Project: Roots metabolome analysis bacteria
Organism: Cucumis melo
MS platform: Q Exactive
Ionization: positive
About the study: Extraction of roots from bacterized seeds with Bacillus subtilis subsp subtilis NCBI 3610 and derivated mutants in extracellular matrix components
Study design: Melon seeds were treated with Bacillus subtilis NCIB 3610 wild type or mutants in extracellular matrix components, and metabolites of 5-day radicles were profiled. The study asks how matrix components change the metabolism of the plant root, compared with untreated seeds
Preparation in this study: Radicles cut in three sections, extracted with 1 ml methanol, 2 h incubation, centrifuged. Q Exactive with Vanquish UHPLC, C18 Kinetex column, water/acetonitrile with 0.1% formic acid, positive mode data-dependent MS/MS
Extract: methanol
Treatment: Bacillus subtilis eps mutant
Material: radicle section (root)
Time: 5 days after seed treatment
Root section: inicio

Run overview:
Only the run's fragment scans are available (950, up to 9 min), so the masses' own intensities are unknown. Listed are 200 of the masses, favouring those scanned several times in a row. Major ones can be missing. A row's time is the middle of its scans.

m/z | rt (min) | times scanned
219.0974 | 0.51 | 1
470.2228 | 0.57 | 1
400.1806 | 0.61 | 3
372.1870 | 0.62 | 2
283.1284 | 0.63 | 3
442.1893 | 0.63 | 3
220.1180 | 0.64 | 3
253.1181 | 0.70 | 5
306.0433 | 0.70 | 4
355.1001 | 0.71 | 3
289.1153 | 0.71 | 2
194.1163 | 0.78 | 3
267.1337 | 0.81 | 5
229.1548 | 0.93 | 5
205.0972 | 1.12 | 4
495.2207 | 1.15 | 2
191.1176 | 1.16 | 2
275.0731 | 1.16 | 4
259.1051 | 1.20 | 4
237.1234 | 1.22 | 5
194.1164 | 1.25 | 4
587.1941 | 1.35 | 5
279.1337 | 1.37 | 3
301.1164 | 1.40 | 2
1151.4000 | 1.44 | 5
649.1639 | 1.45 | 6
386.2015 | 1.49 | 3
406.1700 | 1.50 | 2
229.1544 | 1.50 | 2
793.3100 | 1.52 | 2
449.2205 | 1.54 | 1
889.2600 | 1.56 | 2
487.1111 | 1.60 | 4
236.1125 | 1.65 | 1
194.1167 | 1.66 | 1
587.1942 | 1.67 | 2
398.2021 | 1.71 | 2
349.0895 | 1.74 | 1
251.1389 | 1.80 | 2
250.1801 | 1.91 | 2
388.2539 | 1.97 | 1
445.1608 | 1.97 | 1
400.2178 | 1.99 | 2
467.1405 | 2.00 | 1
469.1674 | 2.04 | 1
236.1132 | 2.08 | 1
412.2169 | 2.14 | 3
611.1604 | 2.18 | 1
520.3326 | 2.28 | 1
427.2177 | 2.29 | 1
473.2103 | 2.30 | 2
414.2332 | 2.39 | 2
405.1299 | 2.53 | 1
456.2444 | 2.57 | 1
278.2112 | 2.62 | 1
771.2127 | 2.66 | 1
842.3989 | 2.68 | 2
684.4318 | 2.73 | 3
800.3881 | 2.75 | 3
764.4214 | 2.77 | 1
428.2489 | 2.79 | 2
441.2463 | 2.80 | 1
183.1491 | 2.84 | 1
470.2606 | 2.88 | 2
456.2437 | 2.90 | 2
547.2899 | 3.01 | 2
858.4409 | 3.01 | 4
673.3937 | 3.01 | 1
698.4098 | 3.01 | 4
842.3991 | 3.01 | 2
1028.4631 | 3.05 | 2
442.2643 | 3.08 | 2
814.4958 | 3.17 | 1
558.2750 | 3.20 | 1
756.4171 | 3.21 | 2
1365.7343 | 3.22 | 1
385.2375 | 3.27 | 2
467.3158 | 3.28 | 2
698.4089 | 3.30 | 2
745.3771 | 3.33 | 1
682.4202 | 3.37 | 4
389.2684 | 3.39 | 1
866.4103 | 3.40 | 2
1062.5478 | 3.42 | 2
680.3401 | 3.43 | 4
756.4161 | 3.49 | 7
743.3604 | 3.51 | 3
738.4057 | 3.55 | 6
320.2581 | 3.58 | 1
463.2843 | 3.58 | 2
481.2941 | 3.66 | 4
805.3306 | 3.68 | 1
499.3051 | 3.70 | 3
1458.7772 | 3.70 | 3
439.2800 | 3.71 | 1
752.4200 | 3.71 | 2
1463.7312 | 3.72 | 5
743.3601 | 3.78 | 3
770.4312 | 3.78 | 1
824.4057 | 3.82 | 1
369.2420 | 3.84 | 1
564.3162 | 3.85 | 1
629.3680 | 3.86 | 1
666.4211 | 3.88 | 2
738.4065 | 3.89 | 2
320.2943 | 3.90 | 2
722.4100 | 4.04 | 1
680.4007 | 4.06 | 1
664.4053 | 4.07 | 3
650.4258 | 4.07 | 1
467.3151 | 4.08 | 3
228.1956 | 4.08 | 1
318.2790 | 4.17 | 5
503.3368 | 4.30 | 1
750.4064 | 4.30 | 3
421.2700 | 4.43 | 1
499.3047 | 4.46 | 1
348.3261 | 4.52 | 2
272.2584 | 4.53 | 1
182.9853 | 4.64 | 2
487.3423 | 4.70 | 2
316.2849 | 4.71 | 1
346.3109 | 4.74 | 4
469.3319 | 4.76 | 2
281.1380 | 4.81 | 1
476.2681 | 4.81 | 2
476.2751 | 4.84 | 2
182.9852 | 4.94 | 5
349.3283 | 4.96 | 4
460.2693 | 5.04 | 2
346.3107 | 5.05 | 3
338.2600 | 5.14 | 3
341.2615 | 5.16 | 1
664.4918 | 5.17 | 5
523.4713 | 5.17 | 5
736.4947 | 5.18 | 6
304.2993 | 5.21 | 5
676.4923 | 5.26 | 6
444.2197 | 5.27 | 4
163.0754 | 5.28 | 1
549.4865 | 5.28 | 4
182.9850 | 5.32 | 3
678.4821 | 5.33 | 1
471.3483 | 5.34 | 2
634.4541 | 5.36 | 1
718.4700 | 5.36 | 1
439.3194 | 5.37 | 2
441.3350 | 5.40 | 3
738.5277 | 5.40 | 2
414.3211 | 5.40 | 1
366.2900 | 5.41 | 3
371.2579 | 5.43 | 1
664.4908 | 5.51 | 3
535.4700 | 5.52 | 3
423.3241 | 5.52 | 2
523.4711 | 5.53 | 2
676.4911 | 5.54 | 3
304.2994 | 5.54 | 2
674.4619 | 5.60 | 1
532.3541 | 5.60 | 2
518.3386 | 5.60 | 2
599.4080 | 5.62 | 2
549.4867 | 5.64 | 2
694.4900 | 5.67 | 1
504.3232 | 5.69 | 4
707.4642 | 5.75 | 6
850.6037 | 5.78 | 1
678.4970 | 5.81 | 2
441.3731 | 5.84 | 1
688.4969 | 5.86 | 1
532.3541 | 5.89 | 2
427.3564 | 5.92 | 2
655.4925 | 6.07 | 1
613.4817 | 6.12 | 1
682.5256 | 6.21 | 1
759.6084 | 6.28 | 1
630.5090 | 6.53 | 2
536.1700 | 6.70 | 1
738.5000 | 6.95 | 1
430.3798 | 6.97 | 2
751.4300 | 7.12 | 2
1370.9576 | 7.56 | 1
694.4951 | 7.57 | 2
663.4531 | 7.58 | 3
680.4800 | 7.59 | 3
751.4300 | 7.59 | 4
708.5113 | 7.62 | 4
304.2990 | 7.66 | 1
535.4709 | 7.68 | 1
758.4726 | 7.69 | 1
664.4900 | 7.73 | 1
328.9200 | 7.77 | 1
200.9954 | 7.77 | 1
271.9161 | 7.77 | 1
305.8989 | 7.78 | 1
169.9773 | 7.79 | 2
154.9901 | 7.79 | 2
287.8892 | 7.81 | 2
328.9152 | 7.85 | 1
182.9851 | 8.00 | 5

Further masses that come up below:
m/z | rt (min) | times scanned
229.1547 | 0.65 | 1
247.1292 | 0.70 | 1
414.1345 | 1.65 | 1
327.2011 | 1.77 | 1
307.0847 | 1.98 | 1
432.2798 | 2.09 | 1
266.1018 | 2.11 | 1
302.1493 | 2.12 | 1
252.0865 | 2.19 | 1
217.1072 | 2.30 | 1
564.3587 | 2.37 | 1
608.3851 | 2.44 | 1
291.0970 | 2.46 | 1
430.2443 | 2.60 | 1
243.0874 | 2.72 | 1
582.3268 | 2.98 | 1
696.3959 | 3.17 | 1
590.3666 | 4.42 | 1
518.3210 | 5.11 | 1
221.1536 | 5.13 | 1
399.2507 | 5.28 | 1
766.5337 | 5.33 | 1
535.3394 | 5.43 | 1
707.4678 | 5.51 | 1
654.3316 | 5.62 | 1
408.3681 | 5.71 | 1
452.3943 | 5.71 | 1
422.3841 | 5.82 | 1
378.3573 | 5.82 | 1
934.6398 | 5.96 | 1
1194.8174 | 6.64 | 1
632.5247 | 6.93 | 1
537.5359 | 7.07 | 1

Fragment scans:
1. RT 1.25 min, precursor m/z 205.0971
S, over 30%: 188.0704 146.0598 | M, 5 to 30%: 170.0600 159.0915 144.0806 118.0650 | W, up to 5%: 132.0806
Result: [M+H]+, C11H12N2O2, NC(Cc1c[nH]c2ccccc12)C(=O)O, Tryptophan [level 2] The spectrum does not separate it from O=C(O)CNCc1c[nH]c2ccccc12. Class: Organoheterocyclic compounds > Indoles and derivatives.
Peak formulas, by exact mass:
- 118.0650 C8H8N+
- 132.0806 C9H10N+
- 144.0806 C10H10N+
- 146.0598 C9H8NO+
- 159.0915 C10H11N2+
- 170.0600 C11H8NO+
- 188.0704 C11H10NO2+

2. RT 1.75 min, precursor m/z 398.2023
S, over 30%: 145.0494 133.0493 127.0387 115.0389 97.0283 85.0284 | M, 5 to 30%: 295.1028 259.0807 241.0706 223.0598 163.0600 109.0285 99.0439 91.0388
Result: Tentatively C=C(C)CCOC1OC(COC2OCC(O)C(O)C2O)C(O)C(O)C1O or a related isomer (C16H28O10, [M+NH4]+). Estimated probability 0.52.
Peak formulas, by exact mass:
- 85.0284 C4H5O2+
- 91.0388 C3H7O3+
- 97.0283 C5H5O2+
- 99.0439 C5H7O2+
- 109.0285 C6H5O2+
- 115.0389 C5H7O3+
- 127.0387 C6H7O3+
- 133.0493 C5H9O4+
- 145.0494 C6H9O4+
- 163.0600 C6H11O5+
- 295.1028 C11H19O9+
Candidates for C16H28O10 [M+NH4]+, with the chance of each:
- C=C(C)CCOC1OC(COC2OCC(O)C(O)C2O)C(O)C(O)C1O 0.08
- C=C(C)CCOC1OC(COC2OC(CO)C(O)C2O)C(O)C(O)C1O 0.05
- CCC=CCOC1OC(COC2OCC(O)C(O)C2O)C(O)C(O)C1O 0.05
- none of these 0.82

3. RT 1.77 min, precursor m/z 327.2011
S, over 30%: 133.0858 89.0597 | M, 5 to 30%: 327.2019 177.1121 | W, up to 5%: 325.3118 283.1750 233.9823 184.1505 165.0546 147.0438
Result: heptaethylene glycol, OCCOCCOCCOCCOCCOCCOCCO; C14H30O8, [M+H]+. No standard was run. Estimated probability 0.97.
Peak formulas, by exact mass:
- 89.0597 C4H9O2+
- 133.0858 C6H13O3+
- 177.1121 C8H17O4+
- 327.2019 C14H31O8+ precursor
Candidates for C14H30O8 [M+H]+, with the chance of each:
- heptaethylene glycol, OCCOCCOCCOCCOCCOCCOCCO 0.97
- none of these 0.03

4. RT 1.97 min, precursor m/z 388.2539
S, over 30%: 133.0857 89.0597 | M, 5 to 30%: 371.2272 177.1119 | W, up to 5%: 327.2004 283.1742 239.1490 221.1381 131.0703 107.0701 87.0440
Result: Octaethylene glycol, OCCOCCOCCOCCOCCOCCOCCOCCO; C16H34O9, [M+NH4]+. No standard was run. Estimated probability 0.91. Likely class: Organooxygen compounds.
Peak formulas, by exact mass:
- 87.0440 C4H7O2+
- 89.0597 C4H9O2+
- 133.0857 C6H13O3+
- 177.1119 C8H17O4+
- 371.2272 C16H35O9+
Candidates for C16H34O9 [M+NH4]+, with the chance of each:
- Octaethylene glycol, OCCOCCOCCOCCOCCOCCOCCOCCO 0.91
- none of these 0.09

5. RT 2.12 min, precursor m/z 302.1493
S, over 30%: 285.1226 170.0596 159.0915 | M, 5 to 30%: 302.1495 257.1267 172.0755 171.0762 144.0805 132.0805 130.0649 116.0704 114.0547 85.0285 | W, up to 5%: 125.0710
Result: Tentative: trp-pro (C16H19N3O3, [M+H]+), NC(Cc1c[nH]c2ccccc12)C(=O)N1CCCC1C(=O)O, or a close isomer.
Peak formulas, by exact mass:
- 132.0805 C9H10N+
- 144.0805 C10H10N+
- 159.0915 C10H11N2+
- 170.0596 C11H8NO+
- 285.1226 C16H17N2O3+
- 302.1495 C16H20N3O3+ precursor

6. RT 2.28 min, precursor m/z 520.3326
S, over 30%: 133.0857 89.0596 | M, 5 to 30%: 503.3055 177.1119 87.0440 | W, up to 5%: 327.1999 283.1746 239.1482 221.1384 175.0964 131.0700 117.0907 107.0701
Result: Level 2: undecaethylene glycol | C22H46O12 | [M+NH4]+ | OCCOCCOCCOCCOCCOCCOCCOCCOCCOCCOCCO No standard was run, so an isomer is possible. Compound class: Organic oxygen compounds / Organooxygen compounds.
Peak formulas, by exact mass:
- 87.0440 C4H7O2+
- 89.0596 C4H9O2+
- 131.0700 C6H11O3+
- 133.0857 C6H13O3+
- 175.0964 C8H15O4+
- 177.1119 C8H17O4+
- 221.1384 C10H21O5+
- 503.3055 C22H47O12+

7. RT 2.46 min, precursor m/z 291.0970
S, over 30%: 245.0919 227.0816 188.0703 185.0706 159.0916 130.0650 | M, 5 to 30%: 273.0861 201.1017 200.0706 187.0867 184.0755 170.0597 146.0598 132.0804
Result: Tentatively Malonyltryptophan, O=C(O)CC(=O)NC(Cc1c[nH]c2ccccc12)C(=O)O (C14H14N2O5, [M+H]+). Estimated probability 0.68. Likely class: Carboxylic acids and derivatives.
Peak formulas, by exact mass:
- 130.0650 C9H8N+
- 132.0804 C9H10N+
- 146.0598 C9H8NO+
- 159.0916 C10H11N2+
- 170.0597 C11H8NO+
- 184.0755 C12H10NO+
- 185.0706 C11H9N2O+
- 187.0867 C11H11N2O+
- 188.0703 C11H10NO2+
- 200.0706 C12H10NO2+
- 201.1017 C12H13N2O+
- 227.0816 C13H11N2O2+
- 245.0919 C13H13N2O3+
- 273.0861 C14H13N2O4+
Candidates for C14H14N2O5 [M+H]+, with the chance of each:
- Malonyltryptophan, O=C(O)CC(=O)NC(Cc1c[nH]c2ccccc12)C(=O)O 0.68
- none of these 0.32

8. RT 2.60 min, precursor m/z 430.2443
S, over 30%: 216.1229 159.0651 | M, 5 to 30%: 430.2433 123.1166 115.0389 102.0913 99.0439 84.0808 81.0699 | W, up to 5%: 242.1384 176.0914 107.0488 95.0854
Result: Likely COC(=O)CCC(=O)OCCN1C(C)(C)CC(OC(=O)CCC(=O)OC)CC1(C)C (C21H35NO8, [M+H]+). Estimated probability 0.78. Likely class: Carboxylic acids and derivatives.
Peak formulas, by exact mass:
- 81.0699 C6H9+
- 84.0808 C5H10N+ tetrahydropyridinium (piperidine type)
- 99.0439 C5H7O2+
- 102.0913 C5H12NO+
- 115.0389 C5H7O3+
- 123.1166 C9H15+
- 159.0651 C7H11O4+
- 176.0914 C7H14NO4+
- 216.1229 C10H18NO4+
- 430.2433 C21H36NO8+ precursor
Candidates for C21H35NO8 [M+H]+, with the chance of each:
- COC(=O)CCC(=O)OCCN1C(C)(C)CC(OC(=O)CCC(=O)OC)CC1(C)C 0.78
- none of these 0.22

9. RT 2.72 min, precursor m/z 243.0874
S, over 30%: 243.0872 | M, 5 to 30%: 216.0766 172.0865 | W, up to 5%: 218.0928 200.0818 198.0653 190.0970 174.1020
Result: [M+H]+, C12H10N4O2, c1(=O)[nH]c(=O)[nH]c2nc3cc(C)c(C)cc3nc12, lumichrome [level 2] No standard was run, so an isomer is possible.
Peak formulas, by exact mass:
- 172.0865 C10H10N3+
- 198.0653 C11H8N3O+
- 200.0818 C11H10N3O+
- 216.0766 C11H10N3O2+
- 243.0872 C12H11N4O2+ precursor

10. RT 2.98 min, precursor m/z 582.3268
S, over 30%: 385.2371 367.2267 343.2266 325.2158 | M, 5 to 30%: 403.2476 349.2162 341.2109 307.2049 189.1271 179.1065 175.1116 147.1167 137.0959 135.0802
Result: Tentatively CC(=O)C1C(O)CC2(C)C3CC=C4C(CC(OC5OC(CO)C(O)C(O)C5O)C(=O)C4(C)C)C3(C)C(=O)CC12C or a related isomer (C30H44O10, [M+NH4]+). Estimated probability 0.51. Likely class: Steroids and steroid derivatives.
Peak formulas, by exact mass:
- 135.0802 C9H11O+
- 137.0959 C9H13O+
- 147.1167 C11H15+
- 175.1116 C12H15O+
- 179.1065 C11H15O2+
- 189.1271 C13H17O+
- 307.2049 C22H27O+
- 325.2158 C22H29O2+
- 341.2109 C22H29O3+
- 343.2266 C22H31O3+
- 385.2371 C24H33O4+
- 403.2476 C24H35O5+
Candidates for C30H44O10 [M+NH4]+, with the chance of each:
- CC(=O)C1C(O)CC2(C)C3CC=C4C(CC(OC5OC(CO)C(O)C(O)C5O)C(=O)C4(C)C)C3(C)C(=O)CC12C 0.39
- none of these 0.61

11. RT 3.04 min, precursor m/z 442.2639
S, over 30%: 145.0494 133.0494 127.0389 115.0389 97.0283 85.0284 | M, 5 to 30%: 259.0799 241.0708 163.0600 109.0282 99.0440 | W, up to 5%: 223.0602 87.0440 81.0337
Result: Putatively 2-octoxy-6-[[(2S,3R,4S,5R)-3,4,5-trihydroxyoxan-2-yl]oxymethyl]oxane-3,4,5-triol (C19H36O10, [M+NH4]+): CCCCCCCCOC1OC(COC2OCC(O)C(O)C2O)C(O)C(O)C1O A positional isomer or stereoisomer could give the same spectrum.
Peak formulas, by exact mass:
- 85.0284 C4H5O2+
- 87.0440 C4H7O2+
- 97.0283 C5H5O2+
- 99.0440 C5H7O2+
- 109.0282 C6H5O2+
- 115.0389 C5H7O3+
- 127.0389 C6H7O3+
- 133.0494 C5H9O4+
- 145.0494 C6H9O4+
- 163.0600 C6H11O5+
- 223.0602 C11H11O5+
- 241.0708 C11H13O6+

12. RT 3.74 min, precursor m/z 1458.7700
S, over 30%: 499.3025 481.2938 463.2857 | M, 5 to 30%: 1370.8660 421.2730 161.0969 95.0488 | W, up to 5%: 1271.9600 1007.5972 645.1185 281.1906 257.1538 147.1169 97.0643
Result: Likely Cucurbitacin B 2-O-beta-D-glucoside, CC(=O)OC(C)(C)C=CC(=O)C(C)(O)C1C(O)CC2(C)C3CC=C4C(CC(OC5OC(CO)C(O)C(O)C5O)C(=O)C4(C)C)C3(C)C(=O)CC12C or a close isomer (C38H56O13, [2M+NH4]+). Estimated probability 0.72. Likely class: Steroids and steroid derivatives. Another ion of the same compound would help confirm this.
Peak formulas, by exact mass:
- 95.0488 C6H7O+
- 97.0643 C6H9O+
- 147.1169 C11H15+
- 161.0969 C11H13O+
- 257.1538 C17H21O2+
- 281.1906 C20H25O+
- 421.2730 C28H37O3+
- 481.2938 C30H41O5+
- 499.3025 C30H43O6+

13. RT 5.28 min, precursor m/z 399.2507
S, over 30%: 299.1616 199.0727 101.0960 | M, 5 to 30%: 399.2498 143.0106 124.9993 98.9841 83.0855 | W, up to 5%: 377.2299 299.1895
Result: Neutral formula C18H39O7P ([M+H]+); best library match Tri(butoxyethyl)phosphate, SMILES CCCCOCCOP(=O)(OCCOCCCC)OCCOCCCC. Class: Organic acids and derivatives > Organic phosphoric acids and derivatives.
Peak formulas, by exact mass:
- 83.0855 C6H11+
- 98.9841 H4O4P+
- 101.0960 C6H13O+
- 124.9993 C2H6O4P+
- 143.0106 C2H8O5P+
- 199.0727 C6H16O5P+
- 299.1616 C12H28O6P+
- 399.2498 C18H40O7P+ precursor

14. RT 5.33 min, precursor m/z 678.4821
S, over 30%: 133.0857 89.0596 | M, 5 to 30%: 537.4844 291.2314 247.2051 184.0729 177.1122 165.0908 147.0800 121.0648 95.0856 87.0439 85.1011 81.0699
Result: Tentatively CCCCCCCCCc1ccc(OCCOCCOCCOCCOCCOCCOCCOCCOCCOCCO)cc1 or a related isomer (C35H64O11, [M+NH4]+). Estimated probability 0.52.
Peak formulas, by exact mass:
- 81.0699 C6H9+
- 85.1011 C6H13+
- 87.0439 C4H7O2+
- 89.0596 C4H9O2+
- 95.0856 C7H11+
- 121.0648 C8H9O+
- 133.0857 C6H13O3+
- 147.0800 C10H11O+
- 165.0908 C10H13O2+
- 177.1122 C8H17O4+
- 247.2051 C17H27O+
- 291.2314 C19H31O2+
Candidates for C35H64O11 [M+NH4]+, with the chance of each:
- CCCCCCCCCc1ccc(OCCOCCOCCOCCOCCOCCOCCOCCOCCOCCO)cc1 0.17
- CCCCCCC(C)(C)c1ccc(OCCOCCOCCOCCOCCOCCOCCOCCOCCOCCO)cc1 0.14
- CC(C)CC(C)CC(C)c1ccc(OCCOCCOCCOCCOCCOCCOCCOCCOCCOCCO)cc1 0.06
- none of these 0.63

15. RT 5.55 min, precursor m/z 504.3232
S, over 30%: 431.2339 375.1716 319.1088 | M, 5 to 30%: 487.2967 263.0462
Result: Tentatively CC(C)(C)c1cc2c(c(C(C)(C)C)c1)OP(=O)(O)Oc1c(cc(C(C)(C)C)cc1C(C)(C)C)C2 (C29H43O4P, [M+NH4]+). Estimated probability 0.63.
Peak formulas, by exact mass:
- 263.0462 C13H12O4P+
- 319.1088 C17H20O4P+
- 375.1716 C21H28O4P+
- 431.2339 C25H36O4P+
- 487.2967 C29H44O4P+
Candidates for C29H43O4P [M+NH4]+, with the chance of each:
- CC(C)(C)c1cc2c(c(C(C)(C)C)c1)OP(=O)(O)Oc1c(cc(C(C)(C)C)cc1C(C)(C)C)C2 0.63
- none of these 0.37

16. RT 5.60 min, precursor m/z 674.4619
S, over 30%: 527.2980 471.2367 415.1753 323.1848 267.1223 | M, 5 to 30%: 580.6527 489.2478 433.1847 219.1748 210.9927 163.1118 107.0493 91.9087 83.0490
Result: Likely CC(C)(C)c1cc(CCC(=O)OCC(CO)(CO)COC(=O)CCc2cc(C(C)(C)C)c(O)c(C(C)(C)C)c2)cc(C(C)(C)C)c1O (C39H60O8, [M+NH4]+). Estimated probability 0.76.
Peak formulas, by exact mass:
- 83.0490 C5H7O+
- 107.0493 C7H7O+ hydroxybenzyl
- 163.1118 C11H15O+
- 219.1748 C15H23O+
- 267.1223 C14H19O5+
- 323.1848 C18H27O5+
- 433.1847 C23H29O8+
- 489.2478 C27H37O8+
Candidates for C39H60O8 [M+NH4]+, with the chance of each:
- CC(C)(C)c1cc(CCC(=O)OCC(CO)(CO)COC(=O)CCc2cc(C(C)(C)C)c(O)c(C(C)(C)C)c2)cc(C(C)(C)C)c1O 0.76
- none of these 0.24

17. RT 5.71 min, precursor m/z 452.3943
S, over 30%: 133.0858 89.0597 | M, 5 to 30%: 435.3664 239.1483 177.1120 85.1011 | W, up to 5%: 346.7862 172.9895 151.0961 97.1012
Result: Likely CCCCCCCCCCCCCCOCCOCCOCCOCCOCCO or a close isomer (C24H50O6, [M+NH4]+). Estimated probability 0.73.
Peak formulas, by exact mass:
- 85.1011 C6H13+
- 239.1483 C10H23O6+
- 435.3664 C24H51O6+

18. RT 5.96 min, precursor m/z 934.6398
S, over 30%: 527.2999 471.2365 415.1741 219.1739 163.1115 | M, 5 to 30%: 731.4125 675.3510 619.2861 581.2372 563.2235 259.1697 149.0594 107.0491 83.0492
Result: Likely CC(C)(C)c1cc(CCC(=O)OCC(CO)(COC(=O)CCc2cc(C(C)(C)C)c(O)c(C(C)(C)C)c2)COC(=O)CCc2cc(C(C)(C)C)c(O)c(C(C)(C)C)c2)cc(C(C)(C)C)c1O (C56H84O10, [M+NH4]+). Estimated probability 0.74.
Peak formulas, by exact mass:
- 83.0492 C5H7O+
- 107.0491 C7H7O+ hydroxybenzyl
- 149.0594 C9H9O2+
- 163.1115 C11H15O+
- 219.1739 C15H23O+
- 259.1697 C17H23O2+
- 415.1741 C23H27O7+
- 471.2365 C27H35O7+
- 527.2999 C31H43O7+
- 581.2372 C32H37O10+
Candidates for C56H84O10 [M+NH4]+, with the chance of each:
- CC(C)(C)c1cc(CCC(=O)OCC(CO)(COC(=O)CCc2cc(C(C)(C)C)c(O)c(C(C)(C)C)c2)COC(=O)CCc2cc(C(C)(C)C)c(O)c(C(C)(C)C)c2)cc(C(C)(C)C)c1O 0.74
- none of these 0.26

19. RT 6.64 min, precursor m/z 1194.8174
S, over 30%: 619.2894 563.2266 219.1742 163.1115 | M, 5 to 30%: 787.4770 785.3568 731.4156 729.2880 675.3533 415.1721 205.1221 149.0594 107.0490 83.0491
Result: Likely Antioxidant 1010, CC(C)(C)c1cc(CCC(=O)OCC(COC(=O)CCc2cc(C(C)(C)C)c(O)c(C(C)(C)C)c2)(COC(=O)CCc2cc(C(C)(C)C)c(O)c(C(C)(C)C)c2)COC(=O)CCc2cc(C(C)(C)C)c(O)c(C(C)(C)C)c2)cc(C(C)(C)C)c1O (C73H108O12, [M+NH4]+). Estimated probability 0.85.
Peak formulas, by exact mass:
- 83.0491 C5H7O+
- 107.0490 C7H7O+ hydroxybenzyl
- 149.0594 C9H9O2+
- 163.1115 C11H15O+
- 205.1221 C13H17O2+
- 219.1742 C15H23O+
- 675.3533 C40H51O9+
- 729.2880 C41H45O12+
- 731.4156 C44H59O9+
- 787.4770 C48H67O9+
Candidates for C73H108O12 [M+NH4]+, with the chance of each:
- Antioxidant 1010, CC(C)(C)c1cc(CCC(=O)OCC(COC(=O)CCc2cc(C(C)(C)C)c(O)c(C(C)(C)C)c2)(COC(=O)CCc2cc(C(C)(C)C)c(O)c(C(C)(C)C)c2)COC(=O)CCc2cc(C(C)(C)C)c(O)c(C(C)(C)C)c2)cc(C(C)(C)C)c1O 0.85
- none of these 0.15

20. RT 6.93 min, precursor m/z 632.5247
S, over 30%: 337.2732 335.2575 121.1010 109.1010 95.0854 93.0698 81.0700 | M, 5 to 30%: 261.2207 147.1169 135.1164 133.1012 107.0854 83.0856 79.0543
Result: [M+NH4]+ of DG 18:2_18:3, C39H66O5 (rule-based lipid annotation).
Peak formulas, by exact mass:
- 79.0543 C6H7+
- 81.0700 C6H9+
- 83.0856 C6H11+
- 93.0698 C7H9+
- 95.0854 C7H11+
- 107.0854 C8H11+
- 109.1010 C8H13+
- 121.1010 C9H13+
- 133.1012 C10H13+
- 135.1164 C10H15+
- 147.1169 C11H15+
- 261.2207 C18H29O+
- 335.2575 C21H35O3+
- 337.2732 C21H37O3+

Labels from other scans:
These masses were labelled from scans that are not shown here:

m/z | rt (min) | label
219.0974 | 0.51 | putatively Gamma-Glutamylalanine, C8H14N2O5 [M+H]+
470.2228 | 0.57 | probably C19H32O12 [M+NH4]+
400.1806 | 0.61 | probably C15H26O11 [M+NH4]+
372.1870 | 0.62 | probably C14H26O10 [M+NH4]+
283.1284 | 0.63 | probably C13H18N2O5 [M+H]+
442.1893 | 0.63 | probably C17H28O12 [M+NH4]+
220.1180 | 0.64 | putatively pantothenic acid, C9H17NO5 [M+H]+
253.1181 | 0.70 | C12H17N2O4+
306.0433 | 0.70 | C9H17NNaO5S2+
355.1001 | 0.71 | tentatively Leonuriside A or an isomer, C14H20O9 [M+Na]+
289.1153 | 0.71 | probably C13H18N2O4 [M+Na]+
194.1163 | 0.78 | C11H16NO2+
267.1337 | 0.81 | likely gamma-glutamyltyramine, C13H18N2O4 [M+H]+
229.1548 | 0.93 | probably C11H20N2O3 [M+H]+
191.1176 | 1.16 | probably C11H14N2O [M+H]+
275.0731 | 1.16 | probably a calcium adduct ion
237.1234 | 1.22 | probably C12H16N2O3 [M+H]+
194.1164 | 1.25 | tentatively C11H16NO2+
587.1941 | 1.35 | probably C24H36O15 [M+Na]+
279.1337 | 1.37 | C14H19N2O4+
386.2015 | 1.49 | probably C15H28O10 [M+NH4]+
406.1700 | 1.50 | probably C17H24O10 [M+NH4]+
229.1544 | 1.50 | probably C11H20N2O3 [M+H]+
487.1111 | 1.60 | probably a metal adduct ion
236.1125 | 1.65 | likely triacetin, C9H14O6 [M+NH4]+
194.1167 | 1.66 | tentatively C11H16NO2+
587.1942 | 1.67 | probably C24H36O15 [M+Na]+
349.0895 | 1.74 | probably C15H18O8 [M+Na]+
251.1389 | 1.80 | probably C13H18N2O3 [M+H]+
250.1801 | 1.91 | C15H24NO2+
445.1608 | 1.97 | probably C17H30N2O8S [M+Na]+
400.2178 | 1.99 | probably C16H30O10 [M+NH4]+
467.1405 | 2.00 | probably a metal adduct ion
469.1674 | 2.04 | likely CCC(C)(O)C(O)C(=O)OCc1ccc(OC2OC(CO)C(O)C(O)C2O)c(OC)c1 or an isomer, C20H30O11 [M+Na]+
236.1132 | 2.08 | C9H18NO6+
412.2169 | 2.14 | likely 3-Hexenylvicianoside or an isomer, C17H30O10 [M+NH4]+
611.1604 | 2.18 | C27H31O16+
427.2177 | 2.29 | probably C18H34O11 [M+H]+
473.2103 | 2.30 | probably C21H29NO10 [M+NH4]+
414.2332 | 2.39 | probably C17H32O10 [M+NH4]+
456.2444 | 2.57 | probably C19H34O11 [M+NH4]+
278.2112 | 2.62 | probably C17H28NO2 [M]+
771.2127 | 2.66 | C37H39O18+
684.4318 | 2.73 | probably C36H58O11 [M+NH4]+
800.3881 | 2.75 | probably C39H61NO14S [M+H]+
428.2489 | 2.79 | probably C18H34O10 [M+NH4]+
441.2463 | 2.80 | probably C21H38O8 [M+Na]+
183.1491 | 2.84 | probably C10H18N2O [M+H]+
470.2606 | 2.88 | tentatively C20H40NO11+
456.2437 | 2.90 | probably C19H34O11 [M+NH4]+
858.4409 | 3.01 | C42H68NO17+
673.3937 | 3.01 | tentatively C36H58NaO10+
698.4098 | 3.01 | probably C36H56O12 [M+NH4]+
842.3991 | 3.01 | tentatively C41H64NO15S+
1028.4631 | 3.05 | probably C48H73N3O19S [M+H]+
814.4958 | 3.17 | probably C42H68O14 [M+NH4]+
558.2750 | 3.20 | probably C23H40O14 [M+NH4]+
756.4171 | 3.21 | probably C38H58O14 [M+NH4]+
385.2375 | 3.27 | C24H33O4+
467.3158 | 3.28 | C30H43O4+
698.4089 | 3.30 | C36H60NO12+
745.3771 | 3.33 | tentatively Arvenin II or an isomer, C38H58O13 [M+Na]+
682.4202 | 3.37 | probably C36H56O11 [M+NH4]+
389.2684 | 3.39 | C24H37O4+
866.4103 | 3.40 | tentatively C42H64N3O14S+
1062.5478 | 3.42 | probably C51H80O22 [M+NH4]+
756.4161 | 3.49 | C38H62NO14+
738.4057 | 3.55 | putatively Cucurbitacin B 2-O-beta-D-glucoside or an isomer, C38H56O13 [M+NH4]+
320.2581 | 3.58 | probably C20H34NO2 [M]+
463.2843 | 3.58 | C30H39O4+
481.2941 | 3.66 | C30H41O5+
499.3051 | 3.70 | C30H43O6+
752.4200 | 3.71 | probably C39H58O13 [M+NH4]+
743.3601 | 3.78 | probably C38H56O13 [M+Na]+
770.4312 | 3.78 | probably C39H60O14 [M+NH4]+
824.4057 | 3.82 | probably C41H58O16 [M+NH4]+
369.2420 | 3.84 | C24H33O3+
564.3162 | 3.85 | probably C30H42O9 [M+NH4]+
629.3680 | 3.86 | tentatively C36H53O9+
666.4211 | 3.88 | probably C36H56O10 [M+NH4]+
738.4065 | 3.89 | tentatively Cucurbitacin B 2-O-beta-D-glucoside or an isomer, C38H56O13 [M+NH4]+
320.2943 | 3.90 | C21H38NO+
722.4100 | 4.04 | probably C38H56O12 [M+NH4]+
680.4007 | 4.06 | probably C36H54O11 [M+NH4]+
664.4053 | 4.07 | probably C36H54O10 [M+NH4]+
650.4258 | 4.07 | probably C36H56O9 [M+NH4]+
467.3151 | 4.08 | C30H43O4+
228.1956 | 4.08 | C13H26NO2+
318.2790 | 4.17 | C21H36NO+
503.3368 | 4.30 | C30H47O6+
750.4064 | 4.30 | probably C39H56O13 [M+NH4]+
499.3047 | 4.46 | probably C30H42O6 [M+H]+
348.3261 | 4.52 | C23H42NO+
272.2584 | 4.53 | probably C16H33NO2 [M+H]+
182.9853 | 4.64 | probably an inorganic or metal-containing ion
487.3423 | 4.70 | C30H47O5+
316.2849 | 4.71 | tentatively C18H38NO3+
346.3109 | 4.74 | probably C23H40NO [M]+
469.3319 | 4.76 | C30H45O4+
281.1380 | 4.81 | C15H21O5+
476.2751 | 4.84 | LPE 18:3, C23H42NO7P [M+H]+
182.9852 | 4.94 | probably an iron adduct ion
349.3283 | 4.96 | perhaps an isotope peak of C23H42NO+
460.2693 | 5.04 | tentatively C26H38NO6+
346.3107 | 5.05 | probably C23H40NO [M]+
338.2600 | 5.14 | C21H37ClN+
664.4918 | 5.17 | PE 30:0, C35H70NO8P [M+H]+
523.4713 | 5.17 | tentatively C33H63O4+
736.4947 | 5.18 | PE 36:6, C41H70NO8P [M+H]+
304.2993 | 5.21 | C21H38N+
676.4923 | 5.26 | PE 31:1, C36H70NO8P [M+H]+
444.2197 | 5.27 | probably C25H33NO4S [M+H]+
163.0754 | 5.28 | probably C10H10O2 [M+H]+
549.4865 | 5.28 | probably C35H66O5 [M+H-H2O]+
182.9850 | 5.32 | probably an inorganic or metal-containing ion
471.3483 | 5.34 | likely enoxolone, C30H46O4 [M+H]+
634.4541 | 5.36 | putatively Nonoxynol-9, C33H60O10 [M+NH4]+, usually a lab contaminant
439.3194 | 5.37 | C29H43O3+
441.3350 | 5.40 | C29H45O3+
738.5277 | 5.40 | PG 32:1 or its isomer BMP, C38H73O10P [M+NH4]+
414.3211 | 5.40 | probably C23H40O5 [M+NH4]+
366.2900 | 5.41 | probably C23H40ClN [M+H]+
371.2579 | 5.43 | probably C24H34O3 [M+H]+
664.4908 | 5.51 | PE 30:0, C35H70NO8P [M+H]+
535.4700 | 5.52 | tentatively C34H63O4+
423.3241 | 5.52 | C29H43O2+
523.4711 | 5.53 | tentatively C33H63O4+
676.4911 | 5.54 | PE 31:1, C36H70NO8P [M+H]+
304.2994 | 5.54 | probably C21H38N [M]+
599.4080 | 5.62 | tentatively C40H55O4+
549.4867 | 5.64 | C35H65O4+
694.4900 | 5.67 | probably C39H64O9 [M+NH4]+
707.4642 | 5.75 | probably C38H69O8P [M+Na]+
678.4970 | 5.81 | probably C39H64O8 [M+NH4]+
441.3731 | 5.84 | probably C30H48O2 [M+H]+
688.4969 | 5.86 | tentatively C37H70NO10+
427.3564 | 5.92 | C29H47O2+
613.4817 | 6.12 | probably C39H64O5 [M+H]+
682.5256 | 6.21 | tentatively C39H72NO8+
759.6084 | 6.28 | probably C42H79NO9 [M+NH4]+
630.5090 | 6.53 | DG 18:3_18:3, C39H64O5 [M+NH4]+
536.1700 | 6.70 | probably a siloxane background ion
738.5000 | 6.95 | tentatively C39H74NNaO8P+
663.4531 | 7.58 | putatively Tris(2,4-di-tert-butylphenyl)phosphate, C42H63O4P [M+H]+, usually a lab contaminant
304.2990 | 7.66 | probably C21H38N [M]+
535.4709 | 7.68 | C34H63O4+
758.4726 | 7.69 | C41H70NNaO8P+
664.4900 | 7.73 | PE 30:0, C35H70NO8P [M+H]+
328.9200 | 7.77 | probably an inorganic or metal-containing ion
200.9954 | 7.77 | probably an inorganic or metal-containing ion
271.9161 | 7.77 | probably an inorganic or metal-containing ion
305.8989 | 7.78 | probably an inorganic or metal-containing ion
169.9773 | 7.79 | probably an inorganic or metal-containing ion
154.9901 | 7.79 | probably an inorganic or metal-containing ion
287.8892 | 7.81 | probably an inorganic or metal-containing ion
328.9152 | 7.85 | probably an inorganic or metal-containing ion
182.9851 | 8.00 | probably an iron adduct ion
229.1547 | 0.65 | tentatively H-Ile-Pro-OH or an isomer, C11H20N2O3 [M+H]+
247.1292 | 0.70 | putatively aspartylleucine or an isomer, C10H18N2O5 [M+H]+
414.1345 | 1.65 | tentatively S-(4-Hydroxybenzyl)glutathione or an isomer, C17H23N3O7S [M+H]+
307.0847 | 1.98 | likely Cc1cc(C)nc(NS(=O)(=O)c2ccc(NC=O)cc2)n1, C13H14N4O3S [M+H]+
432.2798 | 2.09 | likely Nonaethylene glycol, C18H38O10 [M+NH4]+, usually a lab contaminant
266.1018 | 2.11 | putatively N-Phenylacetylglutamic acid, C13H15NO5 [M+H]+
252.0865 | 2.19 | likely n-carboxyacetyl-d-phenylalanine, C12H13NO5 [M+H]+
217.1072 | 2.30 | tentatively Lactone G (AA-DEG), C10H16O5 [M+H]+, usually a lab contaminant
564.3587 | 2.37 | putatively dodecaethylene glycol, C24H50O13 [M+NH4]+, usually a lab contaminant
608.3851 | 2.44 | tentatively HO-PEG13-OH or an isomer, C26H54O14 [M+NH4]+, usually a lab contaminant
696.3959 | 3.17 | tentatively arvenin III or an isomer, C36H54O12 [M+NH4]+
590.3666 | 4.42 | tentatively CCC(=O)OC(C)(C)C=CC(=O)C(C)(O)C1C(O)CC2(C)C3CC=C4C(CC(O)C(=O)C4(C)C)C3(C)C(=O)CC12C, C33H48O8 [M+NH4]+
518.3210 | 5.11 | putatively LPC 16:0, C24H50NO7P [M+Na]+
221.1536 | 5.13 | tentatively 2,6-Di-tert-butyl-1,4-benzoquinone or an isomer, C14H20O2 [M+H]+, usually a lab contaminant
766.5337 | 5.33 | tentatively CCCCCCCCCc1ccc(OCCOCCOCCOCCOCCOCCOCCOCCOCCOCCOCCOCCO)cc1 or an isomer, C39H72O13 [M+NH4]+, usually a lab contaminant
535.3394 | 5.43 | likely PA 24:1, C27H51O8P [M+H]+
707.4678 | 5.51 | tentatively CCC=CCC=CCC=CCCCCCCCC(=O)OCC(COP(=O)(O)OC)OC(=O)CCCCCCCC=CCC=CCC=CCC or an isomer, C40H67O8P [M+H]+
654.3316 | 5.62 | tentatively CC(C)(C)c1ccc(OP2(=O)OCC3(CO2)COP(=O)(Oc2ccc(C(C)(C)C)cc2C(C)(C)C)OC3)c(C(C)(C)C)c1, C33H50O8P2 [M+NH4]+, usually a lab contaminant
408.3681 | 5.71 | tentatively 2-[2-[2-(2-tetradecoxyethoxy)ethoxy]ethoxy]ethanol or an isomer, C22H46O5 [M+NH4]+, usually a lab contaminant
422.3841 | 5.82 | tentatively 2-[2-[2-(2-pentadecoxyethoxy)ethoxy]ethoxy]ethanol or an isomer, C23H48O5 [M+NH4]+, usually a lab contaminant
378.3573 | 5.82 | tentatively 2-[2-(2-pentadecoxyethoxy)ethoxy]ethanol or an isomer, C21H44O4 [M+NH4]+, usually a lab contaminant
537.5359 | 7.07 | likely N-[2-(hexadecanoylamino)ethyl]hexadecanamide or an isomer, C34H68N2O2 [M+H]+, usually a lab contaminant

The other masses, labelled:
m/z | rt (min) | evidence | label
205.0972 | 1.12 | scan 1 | putatively Tryptophan or an isomer, C11H12N2O2 [M+H]+
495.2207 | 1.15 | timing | probably [2M+Na]+ of the molecule that gives 237.1234 (C12H16N2O3)
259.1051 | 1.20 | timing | probably [M+Na]+ of the molecule that gives 237.1234 (C12H16N2O3)
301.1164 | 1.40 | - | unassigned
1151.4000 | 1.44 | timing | probably [2M+Na]+ of the molecule that gives 587.1941 (C24H36O15)
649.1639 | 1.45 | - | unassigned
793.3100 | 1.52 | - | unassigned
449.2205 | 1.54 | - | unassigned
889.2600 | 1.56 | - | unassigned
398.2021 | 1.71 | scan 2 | tentatively C=C(C)CCOC1OC(COC2OCC(O)C(O)C2O)C(O)C(O)C1O or an isomer, C16H28O10 [M+NH4]+
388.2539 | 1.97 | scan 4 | Octaethylene glycol, C16H34O9 [M+NH4]+, usually a lab contaminant
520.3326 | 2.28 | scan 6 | putatively undecaethylene glycol, C22H46O12 [M+NH4]+, usually a lab contaminant
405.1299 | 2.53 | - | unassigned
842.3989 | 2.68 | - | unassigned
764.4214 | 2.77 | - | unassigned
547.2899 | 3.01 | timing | probably [M+H-H2O]+ of the molecule that gives 582.3268 (C30H44O10)
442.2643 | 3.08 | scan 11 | putatively 2-octoxy-6-[[(2S,3R,4S,5R)-3,4,5-trihydroxyoxan-2-yl]oxymethyl]oxane-3,4,5-triol or an isomer, C19H36O10 [M+NH4]+
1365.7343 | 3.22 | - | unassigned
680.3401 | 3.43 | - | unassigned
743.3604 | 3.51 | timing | probably [M+Na]+ of the molecule that gives 738.4057 (putatively Cucurbitacin B 2-O-beta-D-glucoside or an isomer)
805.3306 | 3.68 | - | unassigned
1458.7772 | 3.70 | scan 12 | likely Cucurbitacin B 2-O-beta-D-glucoside or an isomer, C38H56O13 [2M+NH4]+
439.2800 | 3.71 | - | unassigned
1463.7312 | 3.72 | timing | probably [2M+Na]+ of the molecule that gives 1458.7772 (likely Cucurbitacin B 2-O-beta-D-glucoside or an isomer)
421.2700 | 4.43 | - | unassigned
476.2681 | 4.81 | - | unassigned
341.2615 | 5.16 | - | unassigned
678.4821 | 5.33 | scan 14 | tentatively CCCCCCCCCc1ccc(OCCOCCOCCOCCOCCOCCOCCOCCOCCOCCO)cc1 or an isomer, C35H64O11 [M+NH4]+, usually a lab contaminant
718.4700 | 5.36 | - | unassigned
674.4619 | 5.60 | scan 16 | likely CC(C)(C)c1cc(CCC(=O)OCC(CO)(CO)COC(=O)CCc2cc(C(C)(C)C)c(O)c(C(C)(C)C)c2)cc(C(C)(C)C)c1O, C39H60O8 [M+NH4]+, usually a lab contaminant
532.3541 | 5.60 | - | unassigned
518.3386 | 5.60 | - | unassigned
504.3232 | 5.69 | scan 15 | tentatively CC(C)(C)c1cc2c(c(C(C)(C)C)c1)OP(=O)(O)Oc1c(cc(C(C)(C)C)cc1C(C)(C)C)C2, C29H43O4P [M+NH4]+, usually a lab contaminant
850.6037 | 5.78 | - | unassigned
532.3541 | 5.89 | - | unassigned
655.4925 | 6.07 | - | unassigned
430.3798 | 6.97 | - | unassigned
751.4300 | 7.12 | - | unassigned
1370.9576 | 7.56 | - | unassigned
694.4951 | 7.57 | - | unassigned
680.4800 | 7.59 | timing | probably [M+NH4]+ of the molecule that gives 663.4531 (putatively Tris(2,4-di-tert-butylphenyl)phosphate), usually a lab contaminant
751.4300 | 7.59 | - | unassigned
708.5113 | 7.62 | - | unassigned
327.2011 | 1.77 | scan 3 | heptaethylene glycol, C14H30O8 [M+H]+, usually a lab contaminant
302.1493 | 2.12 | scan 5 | tentatively trp-pro or an isomer, C16H19N3O3 [M+H]+
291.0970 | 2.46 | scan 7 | tentatively Malonyltryptophan, C14H14N2O5 [M+H]+
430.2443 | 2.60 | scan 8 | likely COC(=O)CCC(=O)OCCN1C(C)(C)CC(OC(=O)CCC(=O)OC)CC1(C)C, C21H35NO8 [M+H]+, usually a lab contaminant
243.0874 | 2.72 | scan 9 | putatively lumichrome, C12H10N4O2 [M+H]+
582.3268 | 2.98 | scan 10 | tentatively CC(=O)C1C(O)CC2(C)C3CC=C4C(CC(OC5OC(CO)C(O)C(O)C5O)C(=O)C4(C)C)C3(C)C(=O)CC12C or an isomer, C30H44O10 [M+NH4]+
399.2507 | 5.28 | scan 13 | putatively Tri(butoxyethyl)phosphate, C18H39O7P [M+H]+, usually a lab contaminant
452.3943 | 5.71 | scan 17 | likely CCCCCCCCCCCCCCOCCOCCOCCOCCOCCO or an isomer, C24H50O6 [M+NH4]+, usually a lab contaminant
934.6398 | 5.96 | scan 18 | likely CC(C)(C)c1cc(CCC(=O)OCC(CO)(COC(=O)CCc2cc(C(C)(C)C)c(O)c(C(C)(C)C)c2)COC(=O)CCc2cc(C(C)(C)C)c(O)c(C(C)(C)C)c2)cc(C(C)(C)C)c1O, C56H84O10 [M+NH4]+, usually a lab contaminant
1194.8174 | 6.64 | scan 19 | likely Antioxidant 1010, C73H108O12 [M+NH4]+, usually a lab contaminant
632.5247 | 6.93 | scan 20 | DG 18:2_18:3, C39H66O5 [M+NH4]+

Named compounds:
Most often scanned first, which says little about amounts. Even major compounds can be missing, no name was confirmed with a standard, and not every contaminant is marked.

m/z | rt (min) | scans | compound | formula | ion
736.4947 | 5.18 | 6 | PE 36:6 | C41H70NO8P | [M+H]+
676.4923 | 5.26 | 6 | PE 31:1 | C36H70NO8P | [M+H]+
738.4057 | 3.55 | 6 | putatively Cucurbitacin B 2-O-beta-D-glucoside or an isomer | C38H56O13 | [M+NH4]+
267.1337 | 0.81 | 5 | likely gamma-glutamyltyramine | C13H18N2O4 | [M+H]+
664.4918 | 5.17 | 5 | PE 30:0 | C35H70NO8P | [M+H]+
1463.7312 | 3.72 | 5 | likely Cucurbitacin B 2-O-beta-D-glucoside or an isomer | C38H56O13 | probably [2M+Na]+
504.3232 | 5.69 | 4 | tentatively CC(C)(C)c1cc2c(c(C(C)(C)C)c1)OP(=O)(O)Oc1c(cc(C(C)(C)C)cc1C(C)(C)C)C2, usually a lab contaminant | C29H43O4P | [M+NH4]+
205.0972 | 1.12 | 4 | putatively Tryptophan or an isomer | C11H12N2O2 | [M+H]+
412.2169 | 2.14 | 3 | likely 3-Hexenylvicianoside or an isomer | C17H30O10 | [M+NH4]+
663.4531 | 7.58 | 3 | putatively Tris(2,4-di-tert-butylphenyl)phosphate, usually a lab contaminant | C42H63O4P | [M+H]+
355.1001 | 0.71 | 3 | tentatively Leonuriside A or an isomer | C14H20O9 | [M+Na]+
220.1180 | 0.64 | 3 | putatively pantothenic acid | C9H17NO5 | [M+H]+
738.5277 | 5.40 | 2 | PG 32:1 or its isomer BMP | C38H73O10P | [M+NH4]+
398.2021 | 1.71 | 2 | tentatively C=C(C)CCOC1OC(COC2OCC(O)C(O)C2O)C(O)C(O)C1O or an isomer | C16H28O10 | [M+NH4]+
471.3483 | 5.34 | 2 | likely enoxolone | C30H46O4 | [M+H]+
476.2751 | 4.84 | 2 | LPE 18:3 | C23H42NO7P | [M+H]+
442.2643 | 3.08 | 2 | putatively 2-octoxy-6-[[(2S,3R,4S,5R)-3,4,5-trihydroxyoxan-2-yl]oxymethyl]oxane-3,4,5-triol or an isomer | C19H36O10 | [M+NH4]+
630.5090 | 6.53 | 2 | DG 18:3_18:3 | C39H64O5 | [M+NH4]+
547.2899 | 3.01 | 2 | tentatively CC(=O)C1C(O)CC2(C)C3CC=C4C(CC(OC5OC(CO)C(O)C(O)C5O)C(=O)C4(C)C)C3(C)C(=O)CC12C or an isomer | C30H44O10 | probably [M+H-H2O]+
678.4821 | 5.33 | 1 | tentatively CCCCCCCCCc1ccc(OCCOCCOCCOCCOCCOCCOCCOCCOCCOCCO)cc1 or an isomer, usually a lab contaminant | C35H64O11 | [M+NH4]+
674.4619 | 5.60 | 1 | likely CC(C)(C)c1cc(CCC(=O)OCC(CO)(CO)COC(=O)CCc2cc(C(C)(C)C)c(O)c(C(C)(C)C)c2)cc(C(C)(C)C)c1O, usually a lab contaminant | C39H60O8 | [M+NH4]+
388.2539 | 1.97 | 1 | Octaethylene glycol, usually a lab contaminant | C16H34O9 | [M+NH4]+
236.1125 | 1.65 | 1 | likely triacetin | C9H14O6 | [M+NH4]+
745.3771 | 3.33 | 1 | tentatively Arvenin II or an isomer | C38H58O13 | [M+Na]+
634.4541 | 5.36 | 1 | putatively Nonoxynol-9, usually a lab contaminant | C33H60O10 | [M+NH4]+
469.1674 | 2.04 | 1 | likely CCC(C)(O)C(O)C(=O)OCc1ccc(OC2OC(CO)C(O)C(O)C2O)c(OC)c1 or an isomer | C20H30O11 | [M+Na]+
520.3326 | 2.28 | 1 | putatively undecaethylene glycol, usually a lab contaminant | C22H46O12 | [M+NH4]+
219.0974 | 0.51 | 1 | putatively Gamma-Glutamylalanine | C8H14N2O5 | [M+H]+
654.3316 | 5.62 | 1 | tentatively CC(C)(C)c1ccc(OP2(=O)OCC3(CO2)COP(=O)(Oc2ccc(C(C)(C)C)cc2C(C)(C)C)OC3)c(C(C)(C)C)c1, usually a lab contaminant | C33H50O8P2 | [M+NH4]+
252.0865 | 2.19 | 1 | likely n-carboxyacetyl-d-phenylalanine | C12H13NO5 | [M+H]+
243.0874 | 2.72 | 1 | putatively lumichrome | C12H10N4O2 | [M+H]+
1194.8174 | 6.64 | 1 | likely Antioxidant 1010, usually a lab contaminant | C73H108O12 | [M+NH4]+
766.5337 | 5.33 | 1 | tentatively CCCCCCCCCc1ccc(OCCOCCOCCOCCOCCOCCOCCOCCOCCOCCOCCOCCO)cc1 or an isomer, usually a lab contaminant | C39H72O13 | [M+NH4]+
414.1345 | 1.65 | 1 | tentatively S-(4-Hydroxybenzyl)glutathione or an isomer | C17H23N3O7S | [M+H]+
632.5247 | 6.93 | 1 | DG 18:2_18:3 | C39H66O5 | [M+NH4]+
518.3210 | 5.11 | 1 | putatively LPC 16:0 | C24H50NO7P | [M+Na]+
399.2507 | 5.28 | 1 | putatively Tri(butoxyethyl)phosphate, usually a lab contaminant | C18H39O7P | [M+H]+
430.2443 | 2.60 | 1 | likely COC(=O)CCC(=O)OCCN1C(C)(C)CC(OC(=O)CCC(=O)OC)CC1(C)C, usually a lab contaminant | C21H35NO8 | [M+H]+
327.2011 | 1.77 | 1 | heptaethylene glycol, usually a lab contaminant | C14H30O8 | [M+H]+
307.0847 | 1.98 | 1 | likely Cc1cc(C)nc(NS(=O)(=O)c2ccc(NC=O)cc2)n1 | C13H14N4O3S | [M+H]+
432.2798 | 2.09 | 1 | likely Nonaethylene glycol, usually a lab contaminant | C18H38O10 | [M+NH4]+
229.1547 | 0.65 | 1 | tentatively H-Ile-Pro-OH or an isomer | C11H20N2O3 | [M+H]+
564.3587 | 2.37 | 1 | putatively dodecaethylene glycol, usually a lab contaminant | C24H50O13 | [M+NH4]+
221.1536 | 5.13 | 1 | tentatively 2,6-Di-tert-butyl-1,4-benzoquinone or an isomer, usually a lab contaminant | C14H20O2 | [M+H]+
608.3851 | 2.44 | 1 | tentatively HO-PEG13-OH or an isomer, usually a lab contaminant | C26H54O14 | [M+NH4]+
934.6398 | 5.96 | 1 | likely CC(C)(C)c1cc(CCC(=O)OCC(CO)(COC(=O)CCc2cc(C(C)(C)C)c(O)c(C(C)(C)C)c2)COC(=O)CCc2cc(C(C)(C)C)c(O)c(C(C)(C)C)c2)cc(C(C)(C)C)c1O, usually a lab contaminant | C56H84O10 | [M+NH4]+
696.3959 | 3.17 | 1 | tentatively arvenin III or an isomer | C36H54O12 | [M+NH4]+
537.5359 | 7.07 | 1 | likely N-[2-(hexadecanoylamino)ethyl]hexadecanamide or an isomer, usually a lab contaminant | C34H68N2O2 | [M+H]+
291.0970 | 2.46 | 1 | tentatively Malonyltryptophan | C14H14N2O5 | [M+H]+
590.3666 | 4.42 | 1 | tentatively CCC(=O)OC(C)(C)C=CC(=O)C(C)(O)C1C(O)CC2(C)C3CC=C4C(CC(O)C(=O)C4(C)C)C3(C)C(=O)CC12C | C33H48O8 | [M+NH4]+
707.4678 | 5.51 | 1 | tentatively CCC=CCC=CCC=CCCCCCCCC(=O)OCC(COP(=O)(O)OC)OC(=O)CCCCCCCC=CCC=CCC=CCC or an isomer | C40H67O8P | [M+H]+
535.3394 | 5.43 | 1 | likely PA 24:1 | C27H51O8P | [M+H]+
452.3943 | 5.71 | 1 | likely CCCCCCCCCCCCCCOCCOCCOCCOCCOCCO or an isomer, usually a lab contaminant | C24H50O6 | [M+NH4]+
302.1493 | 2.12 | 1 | tentatively trp-pro or an isomer | C16H19N3O3 | [M+H]+
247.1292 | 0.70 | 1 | putatively aspartylleucine or an isomer | C10H18N2O5 | [M+H]+
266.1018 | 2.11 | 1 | putatively N-Phenylacetylglutamic acid | C13H15NO5 | [M+H]+
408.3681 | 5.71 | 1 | tentatively 2-[2-[2-(2-tetradecoxyethoxy)ethoxy]ethoxy]ethanol or an isomer, usually a lab contaminant | C22H46O5 | [M+NH4]+
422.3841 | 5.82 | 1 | tentatively 2-[2-[2-(2-pentadecoxyethoxy)ethoxy]ethoxy]ethanol or an isomer, usually a lab contaminant | C23H48O5 | [M+NH4]+
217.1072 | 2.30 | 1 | tentatively Lactone G (AA-DEG), usually a lab contaminant | C10H16O5 | [M+H]+
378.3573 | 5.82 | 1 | tentatively 2-[2-(2-pentadecoxyethoxy)ethoxy]ethanol or an isomer, usually a lab contaminant | C21H44O4 | [M+NH4]+